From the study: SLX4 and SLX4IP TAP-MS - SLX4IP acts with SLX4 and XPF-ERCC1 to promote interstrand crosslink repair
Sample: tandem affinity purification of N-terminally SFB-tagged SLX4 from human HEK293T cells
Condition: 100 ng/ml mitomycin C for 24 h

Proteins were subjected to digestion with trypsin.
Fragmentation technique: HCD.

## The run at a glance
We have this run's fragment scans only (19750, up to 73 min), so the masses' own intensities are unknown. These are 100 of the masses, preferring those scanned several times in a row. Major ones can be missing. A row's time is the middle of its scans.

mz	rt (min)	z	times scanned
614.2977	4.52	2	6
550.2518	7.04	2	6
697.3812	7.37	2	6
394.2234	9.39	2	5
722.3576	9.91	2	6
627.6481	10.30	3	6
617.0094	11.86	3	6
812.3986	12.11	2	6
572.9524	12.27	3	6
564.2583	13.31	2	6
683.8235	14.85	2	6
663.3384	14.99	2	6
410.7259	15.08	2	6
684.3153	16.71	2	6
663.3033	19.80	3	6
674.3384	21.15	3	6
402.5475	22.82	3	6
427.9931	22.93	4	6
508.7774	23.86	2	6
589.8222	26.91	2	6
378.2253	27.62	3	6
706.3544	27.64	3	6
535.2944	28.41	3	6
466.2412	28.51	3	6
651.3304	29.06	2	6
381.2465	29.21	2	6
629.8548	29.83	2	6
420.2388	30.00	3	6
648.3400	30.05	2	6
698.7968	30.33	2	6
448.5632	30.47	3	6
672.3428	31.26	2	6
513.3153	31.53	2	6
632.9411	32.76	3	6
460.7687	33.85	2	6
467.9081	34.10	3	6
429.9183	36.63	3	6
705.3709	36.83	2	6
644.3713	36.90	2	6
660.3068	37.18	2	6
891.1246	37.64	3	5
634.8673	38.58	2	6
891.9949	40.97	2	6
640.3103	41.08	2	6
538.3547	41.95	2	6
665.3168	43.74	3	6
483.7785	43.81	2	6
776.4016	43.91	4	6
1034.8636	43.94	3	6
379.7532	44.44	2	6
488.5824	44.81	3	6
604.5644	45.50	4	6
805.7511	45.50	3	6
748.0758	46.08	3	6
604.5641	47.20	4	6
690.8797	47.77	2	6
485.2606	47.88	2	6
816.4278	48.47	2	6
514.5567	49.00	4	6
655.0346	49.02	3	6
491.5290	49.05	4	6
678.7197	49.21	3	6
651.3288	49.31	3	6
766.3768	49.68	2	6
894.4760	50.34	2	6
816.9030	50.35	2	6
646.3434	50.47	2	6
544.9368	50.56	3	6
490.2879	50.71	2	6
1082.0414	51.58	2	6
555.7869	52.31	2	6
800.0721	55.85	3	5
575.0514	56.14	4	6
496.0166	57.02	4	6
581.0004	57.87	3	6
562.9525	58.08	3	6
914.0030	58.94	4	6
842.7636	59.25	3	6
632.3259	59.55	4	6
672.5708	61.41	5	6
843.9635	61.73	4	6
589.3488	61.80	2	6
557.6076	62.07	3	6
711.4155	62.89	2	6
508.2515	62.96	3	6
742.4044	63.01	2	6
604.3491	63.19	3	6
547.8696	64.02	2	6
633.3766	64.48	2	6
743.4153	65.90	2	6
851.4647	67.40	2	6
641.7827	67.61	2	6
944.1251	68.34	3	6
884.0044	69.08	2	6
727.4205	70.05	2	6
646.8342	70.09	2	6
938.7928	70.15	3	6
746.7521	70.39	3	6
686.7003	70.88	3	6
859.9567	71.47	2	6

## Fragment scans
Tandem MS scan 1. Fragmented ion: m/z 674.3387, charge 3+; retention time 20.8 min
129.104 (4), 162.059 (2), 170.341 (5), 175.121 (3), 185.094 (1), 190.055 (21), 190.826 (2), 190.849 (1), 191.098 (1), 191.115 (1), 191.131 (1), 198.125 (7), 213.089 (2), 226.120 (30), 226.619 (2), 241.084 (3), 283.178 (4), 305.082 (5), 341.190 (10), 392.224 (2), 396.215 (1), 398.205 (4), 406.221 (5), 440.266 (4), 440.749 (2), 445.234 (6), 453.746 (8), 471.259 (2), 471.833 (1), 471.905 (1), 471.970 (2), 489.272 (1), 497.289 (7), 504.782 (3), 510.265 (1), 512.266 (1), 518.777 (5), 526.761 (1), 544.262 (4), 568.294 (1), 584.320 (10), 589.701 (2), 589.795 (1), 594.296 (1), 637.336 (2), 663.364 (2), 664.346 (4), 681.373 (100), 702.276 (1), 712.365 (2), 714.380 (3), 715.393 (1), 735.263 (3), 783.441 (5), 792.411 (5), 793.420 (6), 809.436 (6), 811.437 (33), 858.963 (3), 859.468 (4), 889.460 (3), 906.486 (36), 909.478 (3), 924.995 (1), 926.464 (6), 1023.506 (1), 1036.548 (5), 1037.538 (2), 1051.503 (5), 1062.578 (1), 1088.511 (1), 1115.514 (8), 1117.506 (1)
Peptide matches:
1. [Acetyl]-M[Oxidation]DPGKDKEGVPQPSGPPAR (confidence 0.99)
Source protein: DNA excision repair protein ERCC-1 (ERCC1, P07992)
Annotation: y1 (175.121) | y4 (440.266) | y5 (497.289) | y6 (584.320) | y7 (681.373) | y7++ (341.190) | y8 (809.436) | y9 (906.486) | y9++ (453.746) | y11 (1062.578) | y17++ (858.963) | b1 (190.055) | b2 (305.082) | b6 (702.276) | b10 (1115.514) | y7-H2O (663.364) | y7-NH3 (664.346) | y8-NH3 (792.411) | y8-H2O++ (396.215) | y9-NH3 (889.460) | y9-NH3++ (445.234) | b2-CH4SO (241.084) | a1 (162.059) | internal PS (185.094) | internal PQ-CO (198.125) | internal DP (213.089) | internal PQ (226.120) | internal PGK (283.178) | internal DPGK (398.205) | y17++ isotope (859.468)

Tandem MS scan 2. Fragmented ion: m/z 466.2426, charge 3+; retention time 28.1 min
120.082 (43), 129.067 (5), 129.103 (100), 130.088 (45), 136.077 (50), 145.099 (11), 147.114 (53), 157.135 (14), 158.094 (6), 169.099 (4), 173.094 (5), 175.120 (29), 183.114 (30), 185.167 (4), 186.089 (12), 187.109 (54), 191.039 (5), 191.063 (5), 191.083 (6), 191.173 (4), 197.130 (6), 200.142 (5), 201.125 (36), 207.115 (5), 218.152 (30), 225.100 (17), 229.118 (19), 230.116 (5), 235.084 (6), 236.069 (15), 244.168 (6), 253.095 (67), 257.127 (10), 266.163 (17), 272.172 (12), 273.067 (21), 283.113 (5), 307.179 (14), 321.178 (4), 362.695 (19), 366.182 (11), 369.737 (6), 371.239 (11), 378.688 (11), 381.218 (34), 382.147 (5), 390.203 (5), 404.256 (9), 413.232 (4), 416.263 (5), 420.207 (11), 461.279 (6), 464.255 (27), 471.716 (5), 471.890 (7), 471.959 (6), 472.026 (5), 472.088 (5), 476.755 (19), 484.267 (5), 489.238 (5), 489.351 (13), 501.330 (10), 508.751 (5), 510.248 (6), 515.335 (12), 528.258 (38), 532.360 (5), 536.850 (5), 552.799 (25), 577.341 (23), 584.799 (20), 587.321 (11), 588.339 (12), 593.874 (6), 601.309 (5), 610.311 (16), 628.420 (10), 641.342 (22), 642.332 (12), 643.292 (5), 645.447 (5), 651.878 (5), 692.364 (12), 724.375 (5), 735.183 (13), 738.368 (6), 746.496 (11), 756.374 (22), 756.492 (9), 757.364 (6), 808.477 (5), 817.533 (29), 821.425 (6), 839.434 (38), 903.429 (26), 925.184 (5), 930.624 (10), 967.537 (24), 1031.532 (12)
Peptide matches:
1. LDHKFDLM[Oxidation]YAK (confidence 0.99)
Source protein: Tubulin alpha-1A chain (TUBA1A, Q71U36) (or a close relative)
Annotation: y1 (147.114) | y2 (218.152) | y3 (381.218) | y4 (528.258) | y7 (903.429) | y8 (1031.532) | y9++ (584.799) | y9+++ (390.203) | b2 (229.118) | b3 (366.182) | b5 (641.342) | b5++ (321.178) | b6 (756.374) | b6++ (378.688) | b8++ (508.751) | y1-H2O (129.103) | y1-NH3 (130.088) | y2-H2O (200.142) | y4-CH4SO (464.255) | y5-CH4SO (577.341) | y6-CH4SO (692.364) | y7-CH4SO (839.434) | y8-CH4SO (967.537) | y9-CH4SO++ (552.799) | b6-H2O (738.368) | a2 (201.125) | internal M[Oxidation]YA (382.147) | internal HKF (413.232) | imm F (120.082) | imm Y (136.077)

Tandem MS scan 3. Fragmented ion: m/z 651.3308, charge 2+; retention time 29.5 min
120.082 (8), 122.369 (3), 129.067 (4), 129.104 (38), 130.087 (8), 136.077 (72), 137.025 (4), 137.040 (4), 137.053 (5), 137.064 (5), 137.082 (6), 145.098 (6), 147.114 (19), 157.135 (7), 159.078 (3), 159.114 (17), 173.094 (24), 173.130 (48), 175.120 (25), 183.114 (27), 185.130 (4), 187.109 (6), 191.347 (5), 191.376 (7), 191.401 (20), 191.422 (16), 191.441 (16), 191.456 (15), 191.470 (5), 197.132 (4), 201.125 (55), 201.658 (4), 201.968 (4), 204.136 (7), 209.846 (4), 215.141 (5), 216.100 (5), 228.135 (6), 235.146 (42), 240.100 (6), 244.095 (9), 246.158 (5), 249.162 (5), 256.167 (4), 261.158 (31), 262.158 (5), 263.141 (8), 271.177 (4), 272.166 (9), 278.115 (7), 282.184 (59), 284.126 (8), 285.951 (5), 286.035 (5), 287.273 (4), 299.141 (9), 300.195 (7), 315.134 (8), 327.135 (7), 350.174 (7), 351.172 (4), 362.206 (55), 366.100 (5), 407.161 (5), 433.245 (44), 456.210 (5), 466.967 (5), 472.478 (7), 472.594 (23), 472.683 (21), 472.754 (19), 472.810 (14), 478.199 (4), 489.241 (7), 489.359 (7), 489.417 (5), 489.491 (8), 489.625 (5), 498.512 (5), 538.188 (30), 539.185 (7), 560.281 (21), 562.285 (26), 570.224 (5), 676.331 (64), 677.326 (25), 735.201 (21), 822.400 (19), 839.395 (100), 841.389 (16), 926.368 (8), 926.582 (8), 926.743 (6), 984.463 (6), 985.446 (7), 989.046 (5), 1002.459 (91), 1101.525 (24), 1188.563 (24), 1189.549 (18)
Peptide matches:
1. ISVYYNEATGGK (confidence 0.99)
Source protein: Tubulin beta chain (TUBB, P07437)
Annotation: y1 (147.114) | y2 (204.136) | y3 (261.158) | y4 (362.206) | y5 (433.245) | y6 (562.285) | y7 (676.331) | y8 (839.395) | y9 (1002.459) | y10 (1101.525) | y11 (1188.563) | b2 (201.125) | b3 (300.195) | y1-H2O (129.104) | y1-NH3 (130.087) | y2-NH3 (187.109) | b2-H2O (183.114) | b3-H2O (282.184) | a2 (173.130) | internal AT-CO (145.098) | internal TG (159.078) | internal AT (173.094) | internal TGG (216.100) | internal VY-CO (235.146) | internal NE (244.095) | internal VY (263.141) | internal YN (278.115) | internal YY-CO (299.141) | internal NEA (315.134) | internal YY (327.135) | internal SVY (350.174) | internal YNE (407.161) | internal YNEA (478.199) | internal YYNE (570.224) | imm Y (136.077)

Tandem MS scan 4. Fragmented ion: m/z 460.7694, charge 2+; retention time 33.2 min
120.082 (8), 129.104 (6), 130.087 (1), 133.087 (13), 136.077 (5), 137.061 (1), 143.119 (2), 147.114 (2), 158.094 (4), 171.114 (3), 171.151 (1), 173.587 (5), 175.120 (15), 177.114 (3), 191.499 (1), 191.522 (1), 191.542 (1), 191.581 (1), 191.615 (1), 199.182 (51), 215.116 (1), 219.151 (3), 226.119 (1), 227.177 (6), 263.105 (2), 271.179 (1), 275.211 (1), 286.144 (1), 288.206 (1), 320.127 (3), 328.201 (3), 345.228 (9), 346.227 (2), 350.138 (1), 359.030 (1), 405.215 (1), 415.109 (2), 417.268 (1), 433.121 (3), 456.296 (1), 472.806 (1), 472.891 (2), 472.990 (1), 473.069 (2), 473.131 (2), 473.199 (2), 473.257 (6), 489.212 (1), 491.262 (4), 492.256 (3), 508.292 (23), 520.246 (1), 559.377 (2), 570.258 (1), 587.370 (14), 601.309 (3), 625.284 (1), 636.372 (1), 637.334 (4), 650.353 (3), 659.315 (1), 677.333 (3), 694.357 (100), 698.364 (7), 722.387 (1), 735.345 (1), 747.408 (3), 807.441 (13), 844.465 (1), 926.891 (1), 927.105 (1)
Peptide matches:
1. LIGEYGLR (confidence 0.99)
Source protein: Small ribosomal subunit protein uS4 (RPS9, P46781)
Annotation: y1 (175.120) | y2 (288.206) | y3 (345.228) | y4 (508.292) | y5 (637.334) | y6 (694.357) | y7 (807.441) | b2 (227.177) | y1-NH3 (158.094) | y2-NH3 (271.179) | y3-NH3 (328.201) | y4-NH3 (491.262) | y6-NH3 (677.333) | a2 (199.182) | internal IG-CO (143.119) | internal IG (171.114) | internal GEY (350.138) | imm Y (136.077)

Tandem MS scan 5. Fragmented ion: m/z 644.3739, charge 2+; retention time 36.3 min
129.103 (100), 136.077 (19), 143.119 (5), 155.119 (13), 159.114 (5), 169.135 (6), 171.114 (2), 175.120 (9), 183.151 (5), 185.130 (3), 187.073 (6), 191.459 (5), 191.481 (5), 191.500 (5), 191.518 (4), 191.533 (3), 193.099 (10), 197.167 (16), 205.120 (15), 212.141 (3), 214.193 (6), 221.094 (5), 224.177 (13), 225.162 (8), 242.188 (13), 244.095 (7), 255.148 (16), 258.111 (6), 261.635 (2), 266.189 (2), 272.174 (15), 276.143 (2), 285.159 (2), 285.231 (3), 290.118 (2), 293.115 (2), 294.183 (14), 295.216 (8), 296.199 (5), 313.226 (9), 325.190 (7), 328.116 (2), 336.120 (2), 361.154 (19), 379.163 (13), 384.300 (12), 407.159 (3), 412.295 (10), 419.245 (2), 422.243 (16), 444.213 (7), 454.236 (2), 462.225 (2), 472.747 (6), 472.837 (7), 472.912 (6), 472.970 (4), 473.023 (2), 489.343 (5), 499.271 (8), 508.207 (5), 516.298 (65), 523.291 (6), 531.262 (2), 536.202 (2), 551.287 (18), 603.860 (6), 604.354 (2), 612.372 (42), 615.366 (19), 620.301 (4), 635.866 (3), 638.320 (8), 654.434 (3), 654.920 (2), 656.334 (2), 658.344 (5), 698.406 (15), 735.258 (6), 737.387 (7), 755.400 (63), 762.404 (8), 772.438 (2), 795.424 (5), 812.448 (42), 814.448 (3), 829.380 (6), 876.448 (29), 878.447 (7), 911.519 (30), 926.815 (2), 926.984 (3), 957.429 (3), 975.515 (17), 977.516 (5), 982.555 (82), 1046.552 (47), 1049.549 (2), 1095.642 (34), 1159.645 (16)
Peptide matches:
1. KLAVNM[Oxidation]VPFPR (confidence 0.99)
Source protein: Tubulin beta-4B chain (TUBB4B, P68371) (or a close relative)
Annotation: y1 (175.120) | y2 (272.174) | y3 (419.245) | y4 (516.298) | y5 (615.366) | y6 (762.404) | y7 (876.448) | y8 (975.515) | y9 (1046.552) | y10 (1159.645) | b2 (242.188) | b3 (313.226) | b4 (412.295) | b7 (772.438) | y2-NH3 (255.148) | y4-NH3 (499.271) | y6-CH4SO (698.406) | y7-CH4SO (812.448) | y8-CH4SO (911.519) | y9-CH4SO (982.555) | y10-CH4SO (1095.642) | b2-H2O (224.177) | b2-NH3 (225.162) | b3-H2O (295.216) | b3-NH3 (296.199) | a2 (214.193) | a3 (285.231) | a4 (384.300) | prec-CH4SO++ (612.372) | internal AVN (285.159) | internal VNM[Oxidation] (361.154)

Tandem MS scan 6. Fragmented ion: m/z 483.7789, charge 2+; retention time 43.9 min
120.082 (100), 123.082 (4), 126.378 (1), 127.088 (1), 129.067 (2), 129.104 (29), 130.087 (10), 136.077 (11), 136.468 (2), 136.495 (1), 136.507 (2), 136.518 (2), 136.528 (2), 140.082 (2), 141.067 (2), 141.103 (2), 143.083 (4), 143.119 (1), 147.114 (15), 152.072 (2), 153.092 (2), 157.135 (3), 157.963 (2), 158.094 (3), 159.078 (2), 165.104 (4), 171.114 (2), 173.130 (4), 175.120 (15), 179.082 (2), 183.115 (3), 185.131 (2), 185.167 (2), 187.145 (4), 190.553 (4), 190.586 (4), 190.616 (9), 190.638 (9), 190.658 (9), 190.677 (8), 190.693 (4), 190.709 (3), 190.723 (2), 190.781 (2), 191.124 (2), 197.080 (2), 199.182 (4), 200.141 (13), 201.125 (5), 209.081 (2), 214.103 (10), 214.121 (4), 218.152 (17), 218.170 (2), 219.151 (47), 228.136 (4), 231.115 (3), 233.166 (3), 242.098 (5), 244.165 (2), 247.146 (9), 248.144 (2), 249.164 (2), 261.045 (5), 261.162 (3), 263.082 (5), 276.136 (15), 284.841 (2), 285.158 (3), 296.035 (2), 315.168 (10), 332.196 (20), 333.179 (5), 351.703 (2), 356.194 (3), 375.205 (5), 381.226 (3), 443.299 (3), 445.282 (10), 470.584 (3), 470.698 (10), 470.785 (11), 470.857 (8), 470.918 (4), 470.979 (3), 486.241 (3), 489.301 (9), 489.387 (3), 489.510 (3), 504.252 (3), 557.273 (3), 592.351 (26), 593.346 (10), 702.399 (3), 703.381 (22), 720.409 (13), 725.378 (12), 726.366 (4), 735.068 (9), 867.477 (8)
Peptide matches:
1. VFQFLNAK (confidence 0.99)
Source protein: Large ribosomal subunit protein eL24 (RPL24, P83731)
Annotation: y1 (147.114) | y2 (218.152) | y3 (332.196) | y4 (445.282) | y5 (592.351) | y6 (720.409) | y7 (867.477) | b2 (247.146) | b3 (375.205) | y1-H2O (129.104) | y1-NH3 (130.087) | y2-H2O (200.141) | y2-NH3 (201.125) | y3-NH3 (315.168) | y6-NH3 (703.381) | a2 (219.151) | internal LN (228.136) | internal FL-CO (233.166) | internal FL (261.162) | internal FQ (276.136) | imm F (120.082)

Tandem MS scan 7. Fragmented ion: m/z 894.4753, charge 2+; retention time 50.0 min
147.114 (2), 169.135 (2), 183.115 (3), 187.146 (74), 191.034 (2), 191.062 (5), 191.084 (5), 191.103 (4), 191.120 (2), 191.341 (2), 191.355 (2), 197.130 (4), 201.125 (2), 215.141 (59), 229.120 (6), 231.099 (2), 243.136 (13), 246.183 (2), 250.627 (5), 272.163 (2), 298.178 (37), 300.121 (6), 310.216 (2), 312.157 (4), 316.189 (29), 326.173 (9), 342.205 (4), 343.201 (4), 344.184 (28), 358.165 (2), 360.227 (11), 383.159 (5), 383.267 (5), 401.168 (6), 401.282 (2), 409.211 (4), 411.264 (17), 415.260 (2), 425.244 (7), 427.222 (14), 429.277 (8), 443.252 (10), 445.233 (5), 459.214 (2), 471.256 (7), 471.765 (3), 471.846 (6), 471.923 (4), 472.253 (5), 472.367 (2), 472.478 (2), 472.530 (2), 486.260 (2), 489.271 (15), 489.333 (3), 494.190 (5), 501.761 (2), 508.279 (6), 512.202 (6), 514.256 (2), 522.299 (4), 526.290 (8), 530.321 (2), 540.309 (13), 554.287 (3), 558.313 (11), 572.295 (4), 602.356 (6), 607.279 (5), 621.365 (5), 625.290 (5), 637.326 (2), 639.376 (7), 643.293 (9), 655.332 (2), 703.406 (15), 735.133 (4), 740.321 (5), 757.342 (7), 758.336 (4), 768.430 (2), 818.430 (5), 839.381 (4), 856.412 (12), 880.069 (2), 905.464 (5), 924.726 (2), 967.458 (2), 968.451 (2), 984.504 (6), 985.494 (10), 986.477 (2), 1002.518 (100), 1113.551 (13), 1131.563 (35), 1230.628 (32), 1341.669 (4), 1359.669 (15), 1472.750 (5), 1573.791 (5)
Peptide matches:
1. TITLEVEPSDTIENVK (confidence 0.99)
Source protein: Ubiquitin-ribosomal protein eL40 fusion protein (UBA52, P62987) (or a close relative)
Annotation: y1 (147.114) | y2 (246.183) | y3 (360.227) | y4 (489.271) | y5 (602.356) | y6 (703.406) | y7 (818.430) | y8 (905.464) | y9 (1002.518) | y9++ (501.761) | y10 (1131.563) | y11 (1230.628) | y12 (1359.669) | y13 (1472.750) | y14 (1573.791) | b2 (215.141) | b3 (316.189) | b4 (429.277) | b5 (558.313) | y3-NH3 (343.201) | y4-H2O (471.256) | y9-H2O (984.504) | y9-NH3 (985.494) | y10-H2O (1113.551) | y12-H2O (1341.669) | b2-H2O (197.130) | b3-H2O (298.178) | b4-H2O (411.264) | b5-H2O (540.309) | b6-H2O (639.376) | a2 (187.146) | a4 (401.282) | a5 (530.321) | internal EV-CO (201.125) | internal EV (229.120) | internal LE (243.136) | internal PSD (300.121) | internal VEP (326.173) | internal LEV (342.205) | internal TLE (344.184) | internal EVE (358.165) | internal PSDT (401.168) | internal TLEV (443.252) | internal DTIE (459.214) | internal PSDTI (514.256) | internal PSDTIE (643.293)

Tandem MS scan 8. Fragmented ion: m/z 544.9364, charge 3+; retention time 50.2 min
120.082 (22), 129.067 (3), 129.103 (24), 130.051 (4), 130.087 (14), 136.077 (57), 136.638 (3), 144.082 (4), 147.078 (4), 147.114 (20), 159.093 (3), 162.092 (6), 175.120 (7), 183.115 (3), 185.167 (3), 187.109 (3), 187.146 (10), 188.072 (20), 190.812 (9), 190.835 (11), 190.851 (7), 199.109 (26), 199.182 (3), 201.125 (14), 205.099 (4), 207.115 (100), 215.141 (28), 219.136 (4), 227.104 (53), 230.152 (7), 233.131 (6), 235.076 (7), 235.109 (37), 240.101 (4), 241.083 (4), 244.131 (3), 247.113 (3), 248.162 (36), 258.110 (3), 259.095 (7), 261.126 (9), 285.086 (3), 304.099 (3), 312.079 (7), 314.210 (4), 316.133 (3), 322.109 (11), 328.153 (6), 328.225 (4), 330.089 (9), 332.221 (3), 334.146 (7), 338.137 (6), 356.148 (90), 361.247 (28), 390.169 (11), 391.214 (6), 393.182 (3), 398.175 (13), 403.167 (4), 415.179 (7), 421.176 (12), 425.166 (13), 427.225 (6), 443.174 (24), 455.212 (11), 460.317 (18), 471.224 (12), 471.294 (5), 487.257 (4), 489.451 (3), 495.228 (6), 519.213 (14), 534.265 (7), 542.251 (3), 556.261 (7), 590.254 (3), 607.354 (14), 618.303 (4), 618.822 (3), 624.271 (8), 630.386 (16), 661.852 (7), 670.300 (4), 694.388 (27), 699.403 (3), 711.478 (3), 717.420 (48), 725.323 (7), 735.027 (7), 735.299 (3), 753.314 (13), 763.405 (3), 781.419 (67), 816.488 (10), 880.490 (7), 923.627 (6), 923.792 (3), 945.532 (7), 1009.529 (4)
Peptide matches:
1. SFYPEEVSSM[Oxidation]VLTK (confidence 0.99)
Source protein: Heat shock cognate 71 kDa protein (HSPA8, P11142)
Annotation: y1 (147.114) | y2 (248.162) | y3 (361.247) | y4 (460.317) | y5 (607.354) | y6 (694.388) | y7 (781.419) | y7++ (391.214) | y8 (880.490) | y9 (1009.529) | b2 (235.109) | b3 (398.175) | b4 (495.228) | b5 (624.271) | b6 (753.314) | y1-H2O (129.103) | y1-NH3 (130.087) | y2-H2O (230.152) | y6-CH4SO (630.386) | y7-CH4SO (717.420) | y7-H2O (763.405) | y8-CH4SO (816.488) | y9-CH4SO (945.532) | b6-H2O (735.299) | a2 (207.115) | a6 (725.323) | internal VS (187.109) | internal LT-CO (187.146) | internal PE-CO (199.109) | internal LT (215.141) | internal PE (227.104) | internal YP-CO (233.131) | internal SM[Oxidation] (235.076) | internal EE-H2O (241.083) | internal M[Oxidation]V (247.113) | internal EE (259.095) | internal YP (261.126) | internal SSM[Oxidation]-H2O (304.099) | internal VLT (314.210) | internal SM[Oxidation]V-H2O (316.133) | internal SSM[Oxidation] (322.109) | internal SM[Oxidation]V (334.146) | internal PEE-H2O (338.137) | internal PEE (356.148) | internal YPE (390.169) | internal VSSM[Oxidation] (421.176) | internal YPEE (519.213) | internal PEEVS (542.251) | imm F (120.082) | imm Y (136.077)

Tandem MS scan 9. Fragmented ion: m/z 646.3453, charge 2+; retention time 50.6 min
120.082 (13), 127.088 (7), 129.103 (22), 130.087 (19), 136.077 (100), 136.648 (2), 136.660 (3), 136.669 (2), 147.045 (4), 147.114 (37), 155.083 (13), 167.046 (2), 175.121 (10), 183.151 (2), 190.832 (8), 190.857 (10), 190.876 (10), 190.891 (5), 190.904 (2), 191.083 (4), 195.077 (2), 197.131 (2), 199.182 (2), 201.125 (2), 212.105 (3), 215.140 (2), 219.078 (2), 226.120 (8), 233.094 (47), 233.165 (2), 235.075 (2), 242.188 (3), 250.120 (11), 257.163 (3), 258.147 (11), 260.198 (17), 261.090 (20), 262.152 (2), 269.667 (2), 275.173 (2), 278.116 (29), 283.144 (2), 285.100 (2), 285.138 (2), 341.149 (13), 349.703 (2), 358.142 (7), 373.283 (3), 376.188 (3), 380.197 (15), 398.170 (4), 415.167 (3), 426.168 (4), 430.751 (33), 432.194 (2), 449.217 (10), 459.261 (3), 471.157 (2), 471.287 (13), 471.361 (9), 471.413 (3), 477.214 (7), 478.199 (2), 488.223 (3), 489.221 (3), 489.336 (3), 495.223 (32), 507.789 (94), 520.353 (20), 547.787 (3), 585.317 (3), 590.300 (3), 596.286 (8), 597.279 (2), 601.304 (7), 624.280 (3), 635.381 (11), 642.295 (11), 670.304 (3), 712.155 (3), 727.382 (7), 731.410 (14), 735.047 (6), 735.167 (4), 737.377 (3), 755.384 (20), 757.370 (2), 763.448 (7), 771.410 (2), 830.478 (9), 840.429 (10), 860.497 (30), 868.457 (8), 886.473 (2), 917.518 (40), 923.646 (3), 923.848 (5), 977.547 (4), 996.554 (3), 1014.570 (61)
Peptide matches:
1. YNPGPQDFLLK (confidence 0.99)
Source protein: DNA repair endonuclease XPF (ERCC4, Q92889)
Annotation: y1 (147.114) | y2 (260.198) | y3 (373.283) | y4 (520.353) | y5 (635.381) | y6 (763.448) | y7 (860.497) | y7++ (430.751) | y8 (917.518) | y8++ (459.261) | y9 (1014.570) | y9++ (507.789) | b2 (278.116) | b4 (432.194) | y1-H2O (129.103) | y1-NH3 (130.087) | y2-H2O (242.188) | y9-H2O (996.554) | b2-NH3 (261.090) | b3-NH3 (358.142) | b4-NH3 (415.167) | a2 (250.120) | internal PG-CO (127.088) | internal PG (155.083) | internal NP (212.105) | internal PQ (226.120) | internal GPQ (283.144) | internal PQD (341.149) | internal DFL (376.188) | internal PGPQ (380.197) | internal GPQD (398.170) | internal PGPQD (495.223) | internal PQDFL (601.304) | internal PGPQDF (642.295) | imm F (120.082) | imm Y (136.077)

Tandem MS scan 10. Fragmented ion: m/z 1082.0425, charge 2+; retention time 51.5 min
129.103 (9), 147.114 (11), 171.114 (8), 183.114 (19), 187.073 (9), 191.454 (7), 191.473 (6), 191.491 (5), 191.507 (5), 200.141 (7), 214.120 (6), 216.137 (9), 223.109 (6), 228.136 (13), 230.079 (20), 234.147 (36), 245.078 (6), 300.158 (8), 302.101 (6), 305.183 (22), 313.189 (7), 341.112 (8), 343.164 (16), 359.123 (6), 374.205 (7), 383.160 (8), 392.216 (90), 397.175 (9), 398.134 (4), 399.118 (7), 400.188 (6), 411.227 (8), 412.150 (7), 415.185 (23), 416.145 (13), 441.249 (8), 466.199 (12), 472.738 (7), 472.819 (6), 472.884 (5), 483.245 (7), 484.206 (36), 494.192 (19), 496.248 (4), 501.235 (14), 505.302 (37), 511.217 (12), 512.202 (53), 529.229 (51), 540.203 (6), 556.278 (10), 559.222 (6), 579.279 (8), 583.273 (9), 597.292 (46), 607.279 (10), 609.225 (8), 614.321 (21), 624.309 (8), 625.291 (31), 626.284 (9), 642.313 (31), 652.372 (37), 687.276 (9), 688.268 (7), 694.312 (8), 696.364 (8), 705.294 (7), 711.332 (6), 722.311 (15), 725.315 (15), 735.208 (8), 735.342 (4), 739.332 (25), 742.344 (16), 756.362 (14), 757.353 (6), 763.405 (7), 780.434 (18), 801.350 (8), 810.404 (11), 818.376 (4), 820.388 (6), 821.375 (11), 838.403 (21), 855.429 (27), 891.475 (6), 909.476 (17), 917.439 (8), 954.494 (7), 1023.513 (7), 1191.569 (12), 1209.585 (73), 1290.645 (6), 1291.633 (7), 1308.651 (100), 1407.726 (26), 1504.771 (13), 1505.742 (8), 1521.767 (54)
Peptide matches:
1. LGEDNINVVEGNEQFISASK (confidence 0.99)
Source protein: Serine protease 1 (PRSS1, P00760, Bos taurus), a common contaminant
Annotation: y1 (147.114) | y2 (234.147) | y3 (305.183) | y4 (392.216) | y5 (505.302) | y6 (652.372) | y7 (780.434) | y8 (909.476) | y9 (1023.513) | y11 (1209.585) | y12 (1308.651) | y13 (1407.726) | y14 (1521.767) | b2 (171.114) | b3 (300.158) | b4 (415.185) | b5 (529.229) | b6 (642.313) | b7 (756.362) | b8 (855.429) | b9 (954.494) | y1-H2O (129.103) | y2-H2O (216.137) | y4-H2O (374.205) | y7-NH3 (763.405) | y11-H2O (1191.569) | y12-H2O (1290.645) | y12-NH3 (1291.633) | b4-H2O (397.175) | b5-H2O (511.217) | b5-NH3 (512.202) | b6-H2O (624.309) | b6-NH3 (625.291) | b7-NH3 (739.332) | b8-NH3 (838.403) | a5 (501.235) | a6 (614.321) | internal GE (187.073) | internal NI-CO (200.141) | internal NV (214.120) | internal NI (228.136) | internal DN (230.079) | internal ED (245.078) | internal GED (302.101) | internal NVV (313.189) | internal EDN-H2O (341.112) | internal DNI (343.164) | internal EDN (359.123) | internal VEGN (400.188) | internal GEDN (416.145) | internal NINV (441.249)

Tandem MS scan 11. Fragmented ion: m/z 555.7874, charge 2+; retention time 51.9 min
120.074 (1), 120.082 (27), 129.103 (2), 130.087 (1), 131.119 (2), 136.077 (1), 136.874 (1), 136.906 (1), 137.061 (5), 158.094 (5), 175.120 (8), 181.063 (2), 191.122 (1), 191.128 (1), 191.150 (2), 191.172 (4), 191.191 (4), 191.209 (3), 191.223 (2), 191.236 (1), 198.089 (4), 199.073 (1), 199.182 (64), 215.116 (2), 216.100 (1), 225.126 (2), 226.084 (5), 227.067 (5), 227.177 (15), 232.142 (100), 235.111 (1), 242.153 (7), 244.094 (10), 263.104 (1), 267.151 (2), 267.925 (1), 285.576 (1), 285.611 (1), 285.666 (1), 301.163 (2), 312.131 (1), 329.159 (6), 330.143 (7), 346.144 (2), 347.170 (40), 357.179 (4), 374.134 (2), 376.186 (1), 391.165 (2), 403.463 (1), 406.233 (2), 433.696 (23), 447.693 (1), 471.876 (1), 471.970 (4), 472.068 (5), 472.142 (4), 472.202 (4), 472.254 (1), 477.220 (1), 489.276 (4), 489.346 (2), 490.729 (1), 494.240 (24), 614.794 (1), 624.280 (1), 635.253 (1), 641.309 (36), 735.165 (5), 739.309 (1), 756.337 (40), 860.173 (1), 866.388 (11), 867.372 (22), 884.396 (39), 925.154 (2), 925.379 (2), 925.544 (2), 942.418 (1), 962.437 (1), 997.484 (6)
Peptide matches:
1. LLQDFFN[Deamidated]GR (confidence 0.99)
Source protein: Heat shock 70 kDa protein 1A (HSPA1A, P0DMV8)
Annotation: y1 (175.120) | y2 (232.142) | y3 (347.170) | y4 (494.240) | y5 (641.309) | y6 (756.337) | y7 (884.396) | y8 (997.484) | b2 (227.177) | y1-NH3 (158.094) | y2-NH3 (215.116) | y3-H2O (329.159) | y3-NH3 (330.143) | y5-NH3 (624.280) | y6-NH3 (739.309) | y7-H2O (866.388) | y7-NH3 (867.372) | y7-H2O++ (433.696) | y8-NH3++ (490.729) | a2 (199.182) | internal QD-CO (216.100) | internal DF-CO (235.111) | internal LQ (242.153) | internal QD (244.094) | internal DF (263.104) | internal LQD (357.179) | internal QDF (391.165) | imm F (120.082)

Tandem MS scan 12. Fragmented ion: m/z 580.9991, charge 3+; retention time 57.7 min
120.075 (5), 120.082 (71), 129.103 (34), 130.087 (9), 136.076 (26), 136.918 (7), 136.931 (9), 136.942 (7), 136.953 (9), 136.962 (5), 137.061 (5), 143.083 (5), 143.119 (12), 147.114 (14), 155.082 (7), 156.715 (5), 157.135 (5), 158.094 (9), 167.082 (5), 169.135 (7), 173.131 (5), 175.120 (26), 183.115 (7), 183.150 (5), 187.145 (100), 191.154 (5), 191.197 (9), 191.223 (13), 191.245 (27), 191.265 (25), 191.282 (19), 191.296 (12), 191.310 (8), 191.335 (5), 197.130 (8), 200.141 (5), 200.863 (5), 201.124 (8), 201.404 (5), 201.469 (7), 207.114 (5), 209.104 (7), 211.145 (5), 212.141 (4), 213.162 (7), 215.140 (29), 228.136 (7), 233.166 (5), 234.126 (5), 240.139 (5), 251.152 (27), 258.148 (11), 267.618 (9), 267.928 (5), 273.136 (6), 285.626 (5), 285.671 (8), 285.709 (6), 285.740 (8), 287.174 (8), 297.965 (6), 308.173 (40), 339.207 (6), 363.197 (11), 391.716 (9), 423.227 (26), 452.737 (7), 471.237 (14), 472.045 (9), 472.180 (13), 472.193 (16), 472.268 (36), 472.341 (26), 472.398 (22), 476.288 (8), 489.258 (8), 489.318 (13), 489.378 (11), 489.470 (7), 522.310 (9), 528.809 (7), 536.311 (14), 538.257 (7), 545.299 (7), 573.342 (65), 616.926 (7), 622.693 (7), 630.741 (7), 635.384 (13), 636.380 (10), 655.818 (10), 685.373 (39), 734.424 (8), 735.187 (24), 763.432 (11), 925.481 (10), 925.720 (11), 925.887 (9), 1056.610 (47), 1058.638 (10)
Peptide matches:
1. TLVAHYPPVQVLFEK (confidence 0.99)
Source protein: DNA mismatch repair protein Msh6 (MSH6, P52701)
Annotation: y1 (147.114) | y3 (423.227) | y4 (536.311) | y5 (635.384) | y6 (763.432) | y9 (1056.610) | y9++ (528.809) | b2 (215.140) | b5 (522.310) | b6 (685.373) | b7++ (391.716) | y1-H2O (129.103) | y1-NH3 (130.087) | y2-H2O (258.148) | b2-H2O (197.130) | b10-NH3++ (545.299) | a2 (187.145) | internal VAH (308.173) | internal VAHY (471.237) | imm F (120.082) | imm Y (136.076)

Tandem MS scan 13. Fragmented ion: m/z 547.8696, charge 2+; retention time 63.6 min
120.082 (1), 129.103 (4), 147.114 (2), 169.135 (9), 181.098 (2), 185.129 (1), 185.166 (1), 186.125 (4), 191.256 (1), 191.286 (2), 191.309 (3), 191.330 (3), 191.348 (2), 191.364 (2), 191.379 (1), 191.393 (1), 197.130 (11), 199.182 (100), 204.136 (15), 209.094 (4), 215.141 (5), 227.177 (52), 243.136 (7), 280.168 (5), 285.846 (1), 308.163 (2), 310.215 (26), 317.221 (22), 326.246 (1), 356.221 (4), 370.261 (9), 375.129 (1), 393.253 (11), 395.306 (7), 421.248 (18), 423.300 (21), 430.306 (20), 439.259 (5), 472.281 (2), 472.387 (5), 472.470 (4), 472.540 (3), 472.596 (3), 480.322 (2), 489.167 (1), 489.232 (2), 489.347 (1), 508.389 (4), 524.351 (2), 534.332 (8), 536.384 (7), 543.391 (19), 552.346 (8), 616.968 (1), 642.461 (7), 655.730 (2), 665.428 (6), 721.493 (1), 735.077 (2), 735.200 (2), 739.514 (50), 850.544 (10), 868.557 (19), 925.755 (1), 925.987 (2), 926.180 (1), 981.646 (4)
Peptide matches:
1. LLEPVLLLGK (confidence 0.99)
Source protein: Small ribosomal subunit protein uS9 (RPS16, P62249)
Annotation: y1 (147.114) | y2 (204.136) | y3 (317.221) | y4 (430.306) | y5 (543.391) | y6 (642.461) | y7 (739.514) | y7++ (370.261) | y8 (868.557) | y9 (981.646) | b2 (227.177) | b3 (356.221) | b5 (552.346) | b6 (665.428) | y1-H2O (129.103) | y2-H2O (186.125) | y8-H2O (850.544) | b5-H2O (534.332) | a2 (199.182) | a5 (524.351) | internal PV-CO (169.135) | internal PV (197.130) | internal LE-CO (215.141) | internal LE (243.136) | internal PVL (310.215) | internal VLL (326.246) | internal PVLL (423.300) | internal LEPV (439.259) | internal PVLLL (536.384)

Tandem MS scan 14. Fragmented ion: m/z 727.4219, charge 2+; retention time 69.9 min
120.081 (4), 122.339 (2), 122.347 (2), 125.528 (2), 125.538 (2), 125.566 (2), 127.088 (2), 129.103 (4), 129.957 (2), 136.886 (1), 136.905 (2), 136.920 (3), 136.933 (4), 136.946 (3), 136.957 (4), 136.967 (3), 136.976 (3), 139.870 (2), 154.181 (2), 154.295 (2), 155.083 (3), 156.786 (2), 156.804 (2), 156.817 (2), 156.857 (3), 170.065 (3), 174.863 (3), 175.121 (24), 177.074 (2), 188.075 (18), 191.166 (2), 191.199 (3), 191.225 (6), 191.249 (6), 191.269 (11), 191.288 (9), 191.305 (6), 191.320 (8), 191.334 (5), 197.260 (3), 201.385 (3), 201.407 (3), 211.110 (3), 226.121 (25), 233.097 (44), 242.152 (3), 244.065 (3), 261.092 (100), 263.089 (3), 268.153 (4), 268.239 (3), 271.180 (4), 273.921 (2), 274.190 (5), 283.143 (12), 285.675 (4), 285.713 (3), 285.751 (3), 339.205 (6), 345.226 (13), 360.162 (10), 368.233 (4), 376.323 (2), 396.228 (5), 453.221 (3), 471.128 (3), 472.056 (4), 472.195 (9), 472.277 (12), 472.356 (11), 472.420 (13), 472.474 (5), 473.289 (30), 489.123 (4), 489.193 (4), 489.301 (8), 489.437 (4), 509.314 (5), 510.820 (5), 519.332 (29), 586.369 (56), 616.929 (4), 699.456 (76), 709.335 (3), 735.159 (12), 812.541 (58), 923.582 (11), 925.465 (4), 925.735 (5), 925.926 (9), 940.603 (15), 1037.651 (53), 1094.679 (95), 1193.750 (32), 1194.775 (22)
Peptide matches:
1. MEVGPQLLLQAVR (confidence 0.99)
Source protein: Structure-specific endonuclease subunit SLX4 (SLX4, Q8IY92)
Annotation: y1 (175.121) | y2 (274.190) | y3 (345.226) | y4 (473.289) | y5 (586.369) | y6 (699.456) | y7 (812.541) | y8 (940.603) | y9 (1037.651) | y9++ (519.332) | y10 (1094.679) | y11 (1193.750) | b2 (261.092) | b3 (360.162) | y8-NH3 (923.582) | y9-NH3++ (510.820) | a2 (233.097) | internal GP-CO (127.088) | internal GP (155.083) | internal PQ (226.121) | internal QL (242.152) | internal GPQ (283.143) | internal PQL (339.205) | internal GPQL (396.228)

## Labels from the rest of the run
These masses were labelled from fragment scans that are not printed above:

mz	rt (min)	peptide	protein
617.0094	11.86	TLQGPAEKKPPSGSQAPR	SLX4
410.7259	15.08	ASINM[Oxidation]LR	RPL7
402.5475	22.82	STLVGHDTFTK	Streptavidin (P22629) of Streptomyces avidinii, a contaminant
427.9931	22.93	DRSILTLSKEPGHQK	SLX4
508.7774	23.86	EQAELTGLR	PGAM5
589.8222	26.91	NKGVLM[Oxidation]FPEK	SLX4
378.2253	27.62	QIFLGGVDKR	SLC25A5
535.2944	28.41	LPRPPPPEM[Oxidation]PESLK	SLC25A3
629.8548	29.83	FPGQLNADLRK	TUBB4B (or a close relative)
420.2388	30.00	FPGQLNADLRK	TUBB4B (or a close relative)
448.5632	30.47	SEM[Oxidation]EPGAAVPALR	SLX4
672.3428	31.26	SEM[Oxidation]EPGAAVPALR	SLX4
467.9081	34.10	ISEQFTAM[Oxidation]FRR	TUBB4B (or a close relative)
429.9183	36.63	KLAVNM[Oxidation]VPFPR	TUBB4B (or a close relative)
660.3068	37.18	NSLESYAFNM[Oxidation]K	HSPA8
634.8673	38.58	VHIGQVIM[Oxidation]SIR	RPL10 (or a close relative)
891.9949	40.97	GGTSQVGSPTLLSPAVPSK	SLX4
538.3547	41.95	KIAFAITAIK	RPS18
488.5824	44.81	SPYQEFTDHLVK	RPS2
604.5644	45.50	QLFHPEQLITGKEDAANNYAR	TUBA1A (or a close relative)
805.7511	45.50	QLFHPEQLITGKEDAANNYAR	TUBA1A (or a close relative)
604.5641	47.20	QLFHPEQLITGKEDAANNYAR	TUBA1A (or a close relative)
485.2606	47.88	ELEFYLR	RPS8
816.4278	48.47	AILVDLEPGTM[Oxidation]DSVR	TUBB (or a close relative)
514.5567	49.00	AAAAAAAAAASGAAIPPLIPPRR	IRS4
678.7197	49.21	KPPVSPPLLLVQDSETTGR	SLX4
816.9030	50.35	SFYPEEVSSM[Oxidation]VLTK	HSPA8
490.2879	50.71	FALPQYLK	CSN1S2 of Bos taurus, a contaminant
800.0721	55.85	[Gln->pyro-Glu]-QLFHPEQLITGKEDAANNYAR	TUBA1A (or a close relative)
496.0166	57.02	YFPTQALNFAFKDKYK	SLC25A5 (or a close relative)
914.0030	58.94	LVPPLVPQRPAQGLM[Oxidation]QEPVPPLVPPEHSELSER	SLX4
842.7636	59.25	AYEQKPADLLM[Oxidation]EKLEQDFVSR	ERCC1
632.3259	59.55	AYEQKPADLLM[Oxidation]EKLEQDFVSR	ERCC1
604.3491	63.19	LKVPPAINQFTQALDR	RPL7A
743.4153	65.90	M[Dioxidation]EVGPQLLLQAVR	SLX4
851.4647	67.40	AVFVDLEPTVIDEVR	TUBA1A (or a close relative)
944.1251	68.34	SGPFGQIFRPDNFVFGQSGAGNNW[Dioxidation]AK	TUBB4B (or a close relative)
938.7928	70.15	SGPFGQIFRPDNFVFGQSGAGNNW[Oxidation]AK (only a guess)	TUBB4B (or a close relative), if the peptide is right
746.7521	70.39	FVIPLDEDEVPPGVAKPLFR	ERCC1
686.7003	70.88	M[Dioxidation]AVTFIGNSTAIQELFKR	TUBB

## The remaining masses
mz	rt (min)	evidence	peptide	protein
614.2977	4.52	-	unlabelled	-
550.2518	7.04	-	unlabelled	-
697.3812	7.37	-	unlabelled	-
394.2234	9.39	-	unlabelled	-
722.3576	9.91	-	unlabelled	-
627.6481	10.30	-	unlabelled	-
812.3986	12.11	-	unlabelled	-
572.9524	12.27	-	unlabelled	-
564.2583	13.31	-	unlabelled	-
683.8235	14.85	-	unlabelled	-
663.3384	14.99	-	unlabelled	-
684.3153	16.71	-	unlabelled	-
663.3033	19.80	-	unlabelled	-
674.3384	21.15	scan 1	[Acetyl]-M[Oxidation]DPGKDKEGVPQPSGPPAR	ERCC1
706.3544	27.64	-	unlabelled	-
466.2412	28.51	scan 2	LDHKFDLM[Oxidation]YAK	TUBA1A (or a close relative)
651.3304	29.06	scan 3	ISVYYNEATGGK	TUBB
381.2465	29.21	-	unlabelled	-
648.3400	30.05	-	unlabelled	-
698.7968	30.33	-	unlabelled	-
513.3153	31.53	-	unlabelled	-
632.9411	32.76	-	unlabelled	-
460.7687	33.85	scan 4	LIGEYGLR	RPS9
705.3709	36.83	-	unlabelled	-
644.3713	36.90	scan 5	KLAVNM[Oxidation]VPFPR	TUBB4B (or a close relative)
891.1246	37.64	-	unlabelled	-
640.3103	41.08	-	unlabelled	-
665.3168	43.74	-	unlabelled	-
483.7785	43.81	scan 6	VFQFLNAK	RPL24
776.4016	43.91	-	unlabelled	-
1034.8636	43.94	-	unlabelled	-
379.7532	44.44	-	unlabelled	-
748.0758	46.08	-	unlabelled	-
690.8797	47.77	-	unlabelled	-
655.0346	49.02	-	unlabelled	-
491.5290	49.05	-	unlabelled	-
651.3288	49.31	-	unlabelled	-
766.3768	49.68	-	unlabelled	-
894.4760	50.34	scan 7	TITLEVEPSDTIENVK	UBA52 (or a close relative)
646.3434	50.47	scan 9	YNPGPQDFLLK	ERCC4
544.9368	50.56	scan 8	SFYPEEVSSM[Oxidation]VLTK	HSPA8
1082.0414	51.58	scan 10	LGEDNINVVEGNEQFISASK	PRSS1 of Bos taurus, a contaminant
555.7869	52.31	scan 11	LLQDFFN[Deamidated]GR	HSPA1A
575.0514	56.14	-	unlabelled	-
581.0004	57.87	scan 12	TLVAHYPPVQVLFEK	MSH6
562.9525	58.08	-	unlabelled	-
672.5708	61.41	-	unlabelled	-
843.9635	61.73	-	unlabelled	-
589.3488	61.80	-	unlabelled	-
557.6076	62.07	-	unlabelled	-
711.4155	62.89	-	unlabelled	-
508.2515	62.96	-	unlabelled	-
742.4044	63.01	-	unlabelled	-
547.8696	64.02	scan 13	LLEPVLLLGK	RPS16
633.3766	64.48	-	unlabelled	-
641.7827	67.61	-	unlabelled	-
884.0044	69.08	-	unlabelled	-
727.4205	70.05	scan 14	MEVGPQLLLQAVR	SLX4
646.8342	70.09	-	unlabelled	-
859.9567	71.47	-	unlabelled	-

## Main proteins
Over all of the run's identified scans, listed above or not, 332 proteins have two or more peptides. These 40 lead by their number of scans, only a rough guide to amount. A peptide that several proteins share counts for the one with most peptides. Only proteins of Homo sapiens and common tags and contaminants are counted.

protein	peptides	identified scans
Structure-specific endonuclease subunit SLX4 (SLX4, Q8IY92)	103	1125
Tubulin beta-4B chain (TUBB4B, P68371)	26	253
Heat shock cognate 71 kDa protein (HSPA8, P11142)	33	204
DNA repair endonuclease XPF (ERCC4, Q92889)	47	187
Tubulin alpha-1A chain (TUBA1A, Q71U36) (or a close relative)	21	170
Heat shock 70 kDa protein 1A (HSPA1A, P0DMV8)	33	165
Ubiquitin-ribosomal protein eL40 fusion protein (UBA52, P62987) (or a close relative)	9	97
DNA excision repair protein ERCC-1 (ERCC1, P07992)	13	96
Acetyl-CoA carboxylase 1 (ACACA, Q13085)	40	77
DNA mismatch repair protein Msh2 (MSH2, P43246)	31	77
ADP/ATP translocase 2 (SLC25A5, P05141)	18	77
Serine protease 1 (PRSS1, P00760, Bos taurus), a common contaminant	16	71
Streptavidin (P22629, Streptomyces avidinii), a common contaminant	5	70
Acyl-CoA dehydrogenase family member 11 (ACAD11, Q709F0)	26	69
Serine/threonine-protein phosphatase PGAM5, mitochondrial (PGAM5, Q96HS1)	15	69
Keratin, type II cytoskeletal 1 (KRT1, P04264), a common contaminant	28	68
Tubulin beta chain (TUBB, P07437)	5	66
Endoplasmic reticulum chaperone BiP (HSPA5, P11021)	29	62
Small ribosomal subunit protein uS3 (RPS3, P23396)	19	61
Small ribosomal subunit protein uS9 (RPS16, P62249)	14	58
Small ribosomal subunit protein uS13 (RPS18, P62269)	16	57
DNA mismatch repair protein Msh3 (MSH3, P20585)	29	52
Small ribosomal subunit protein uS4 (RPS9, P46781)	16	52
Regulator of telomere elongation helicase 1 (RTEL1, Q9NZ71)	24	51
Protein SLX4IP (SLX4IP, Q5VYV7)	18	50
DNA mismatch repair protein Msh6 (MSH6, P52701)	27	49
Stress-70 protein, mitochondrial (HSPA9, P38646)	19	45
Small ribosomal subunit protein eS1 (RPS3A, P61247)	17	44
Pyruvate carboxylase, mitochondrial (PC, P11498)	27	42
Insulin receptor substrate 4 (IRS4, O14654)	18	41
Albumin (ALB, P02769, Bos taurus), a common contaminant	13	41
Large ribosomal subunit protein uL4 (RPL4, P36578)	18	40
Small ribosomal subunit protein eS4, X isoform (RPS4X, P62701)	16	40
Keratin, type I cytoskeletal 10 (KRT10, P13645), a common contaminant	19	39
Importin subunit alpha-5 (KPNA1, P52294)	14	39
Keratin, type I cytoskeletal 9 (KRT9, P35527), a common contaminant	14	38
Small ribosomal subunit protein eS6 (RPS6, P62753)	12	37
Multifunctional protein CAD (CAD, P27708)	20	35
Small ribosomal subunit protein uS15 (RPS13, P62277)	10	35
Structural maintenance of chromosomes protein 2 (SMC2, O95347)	22	34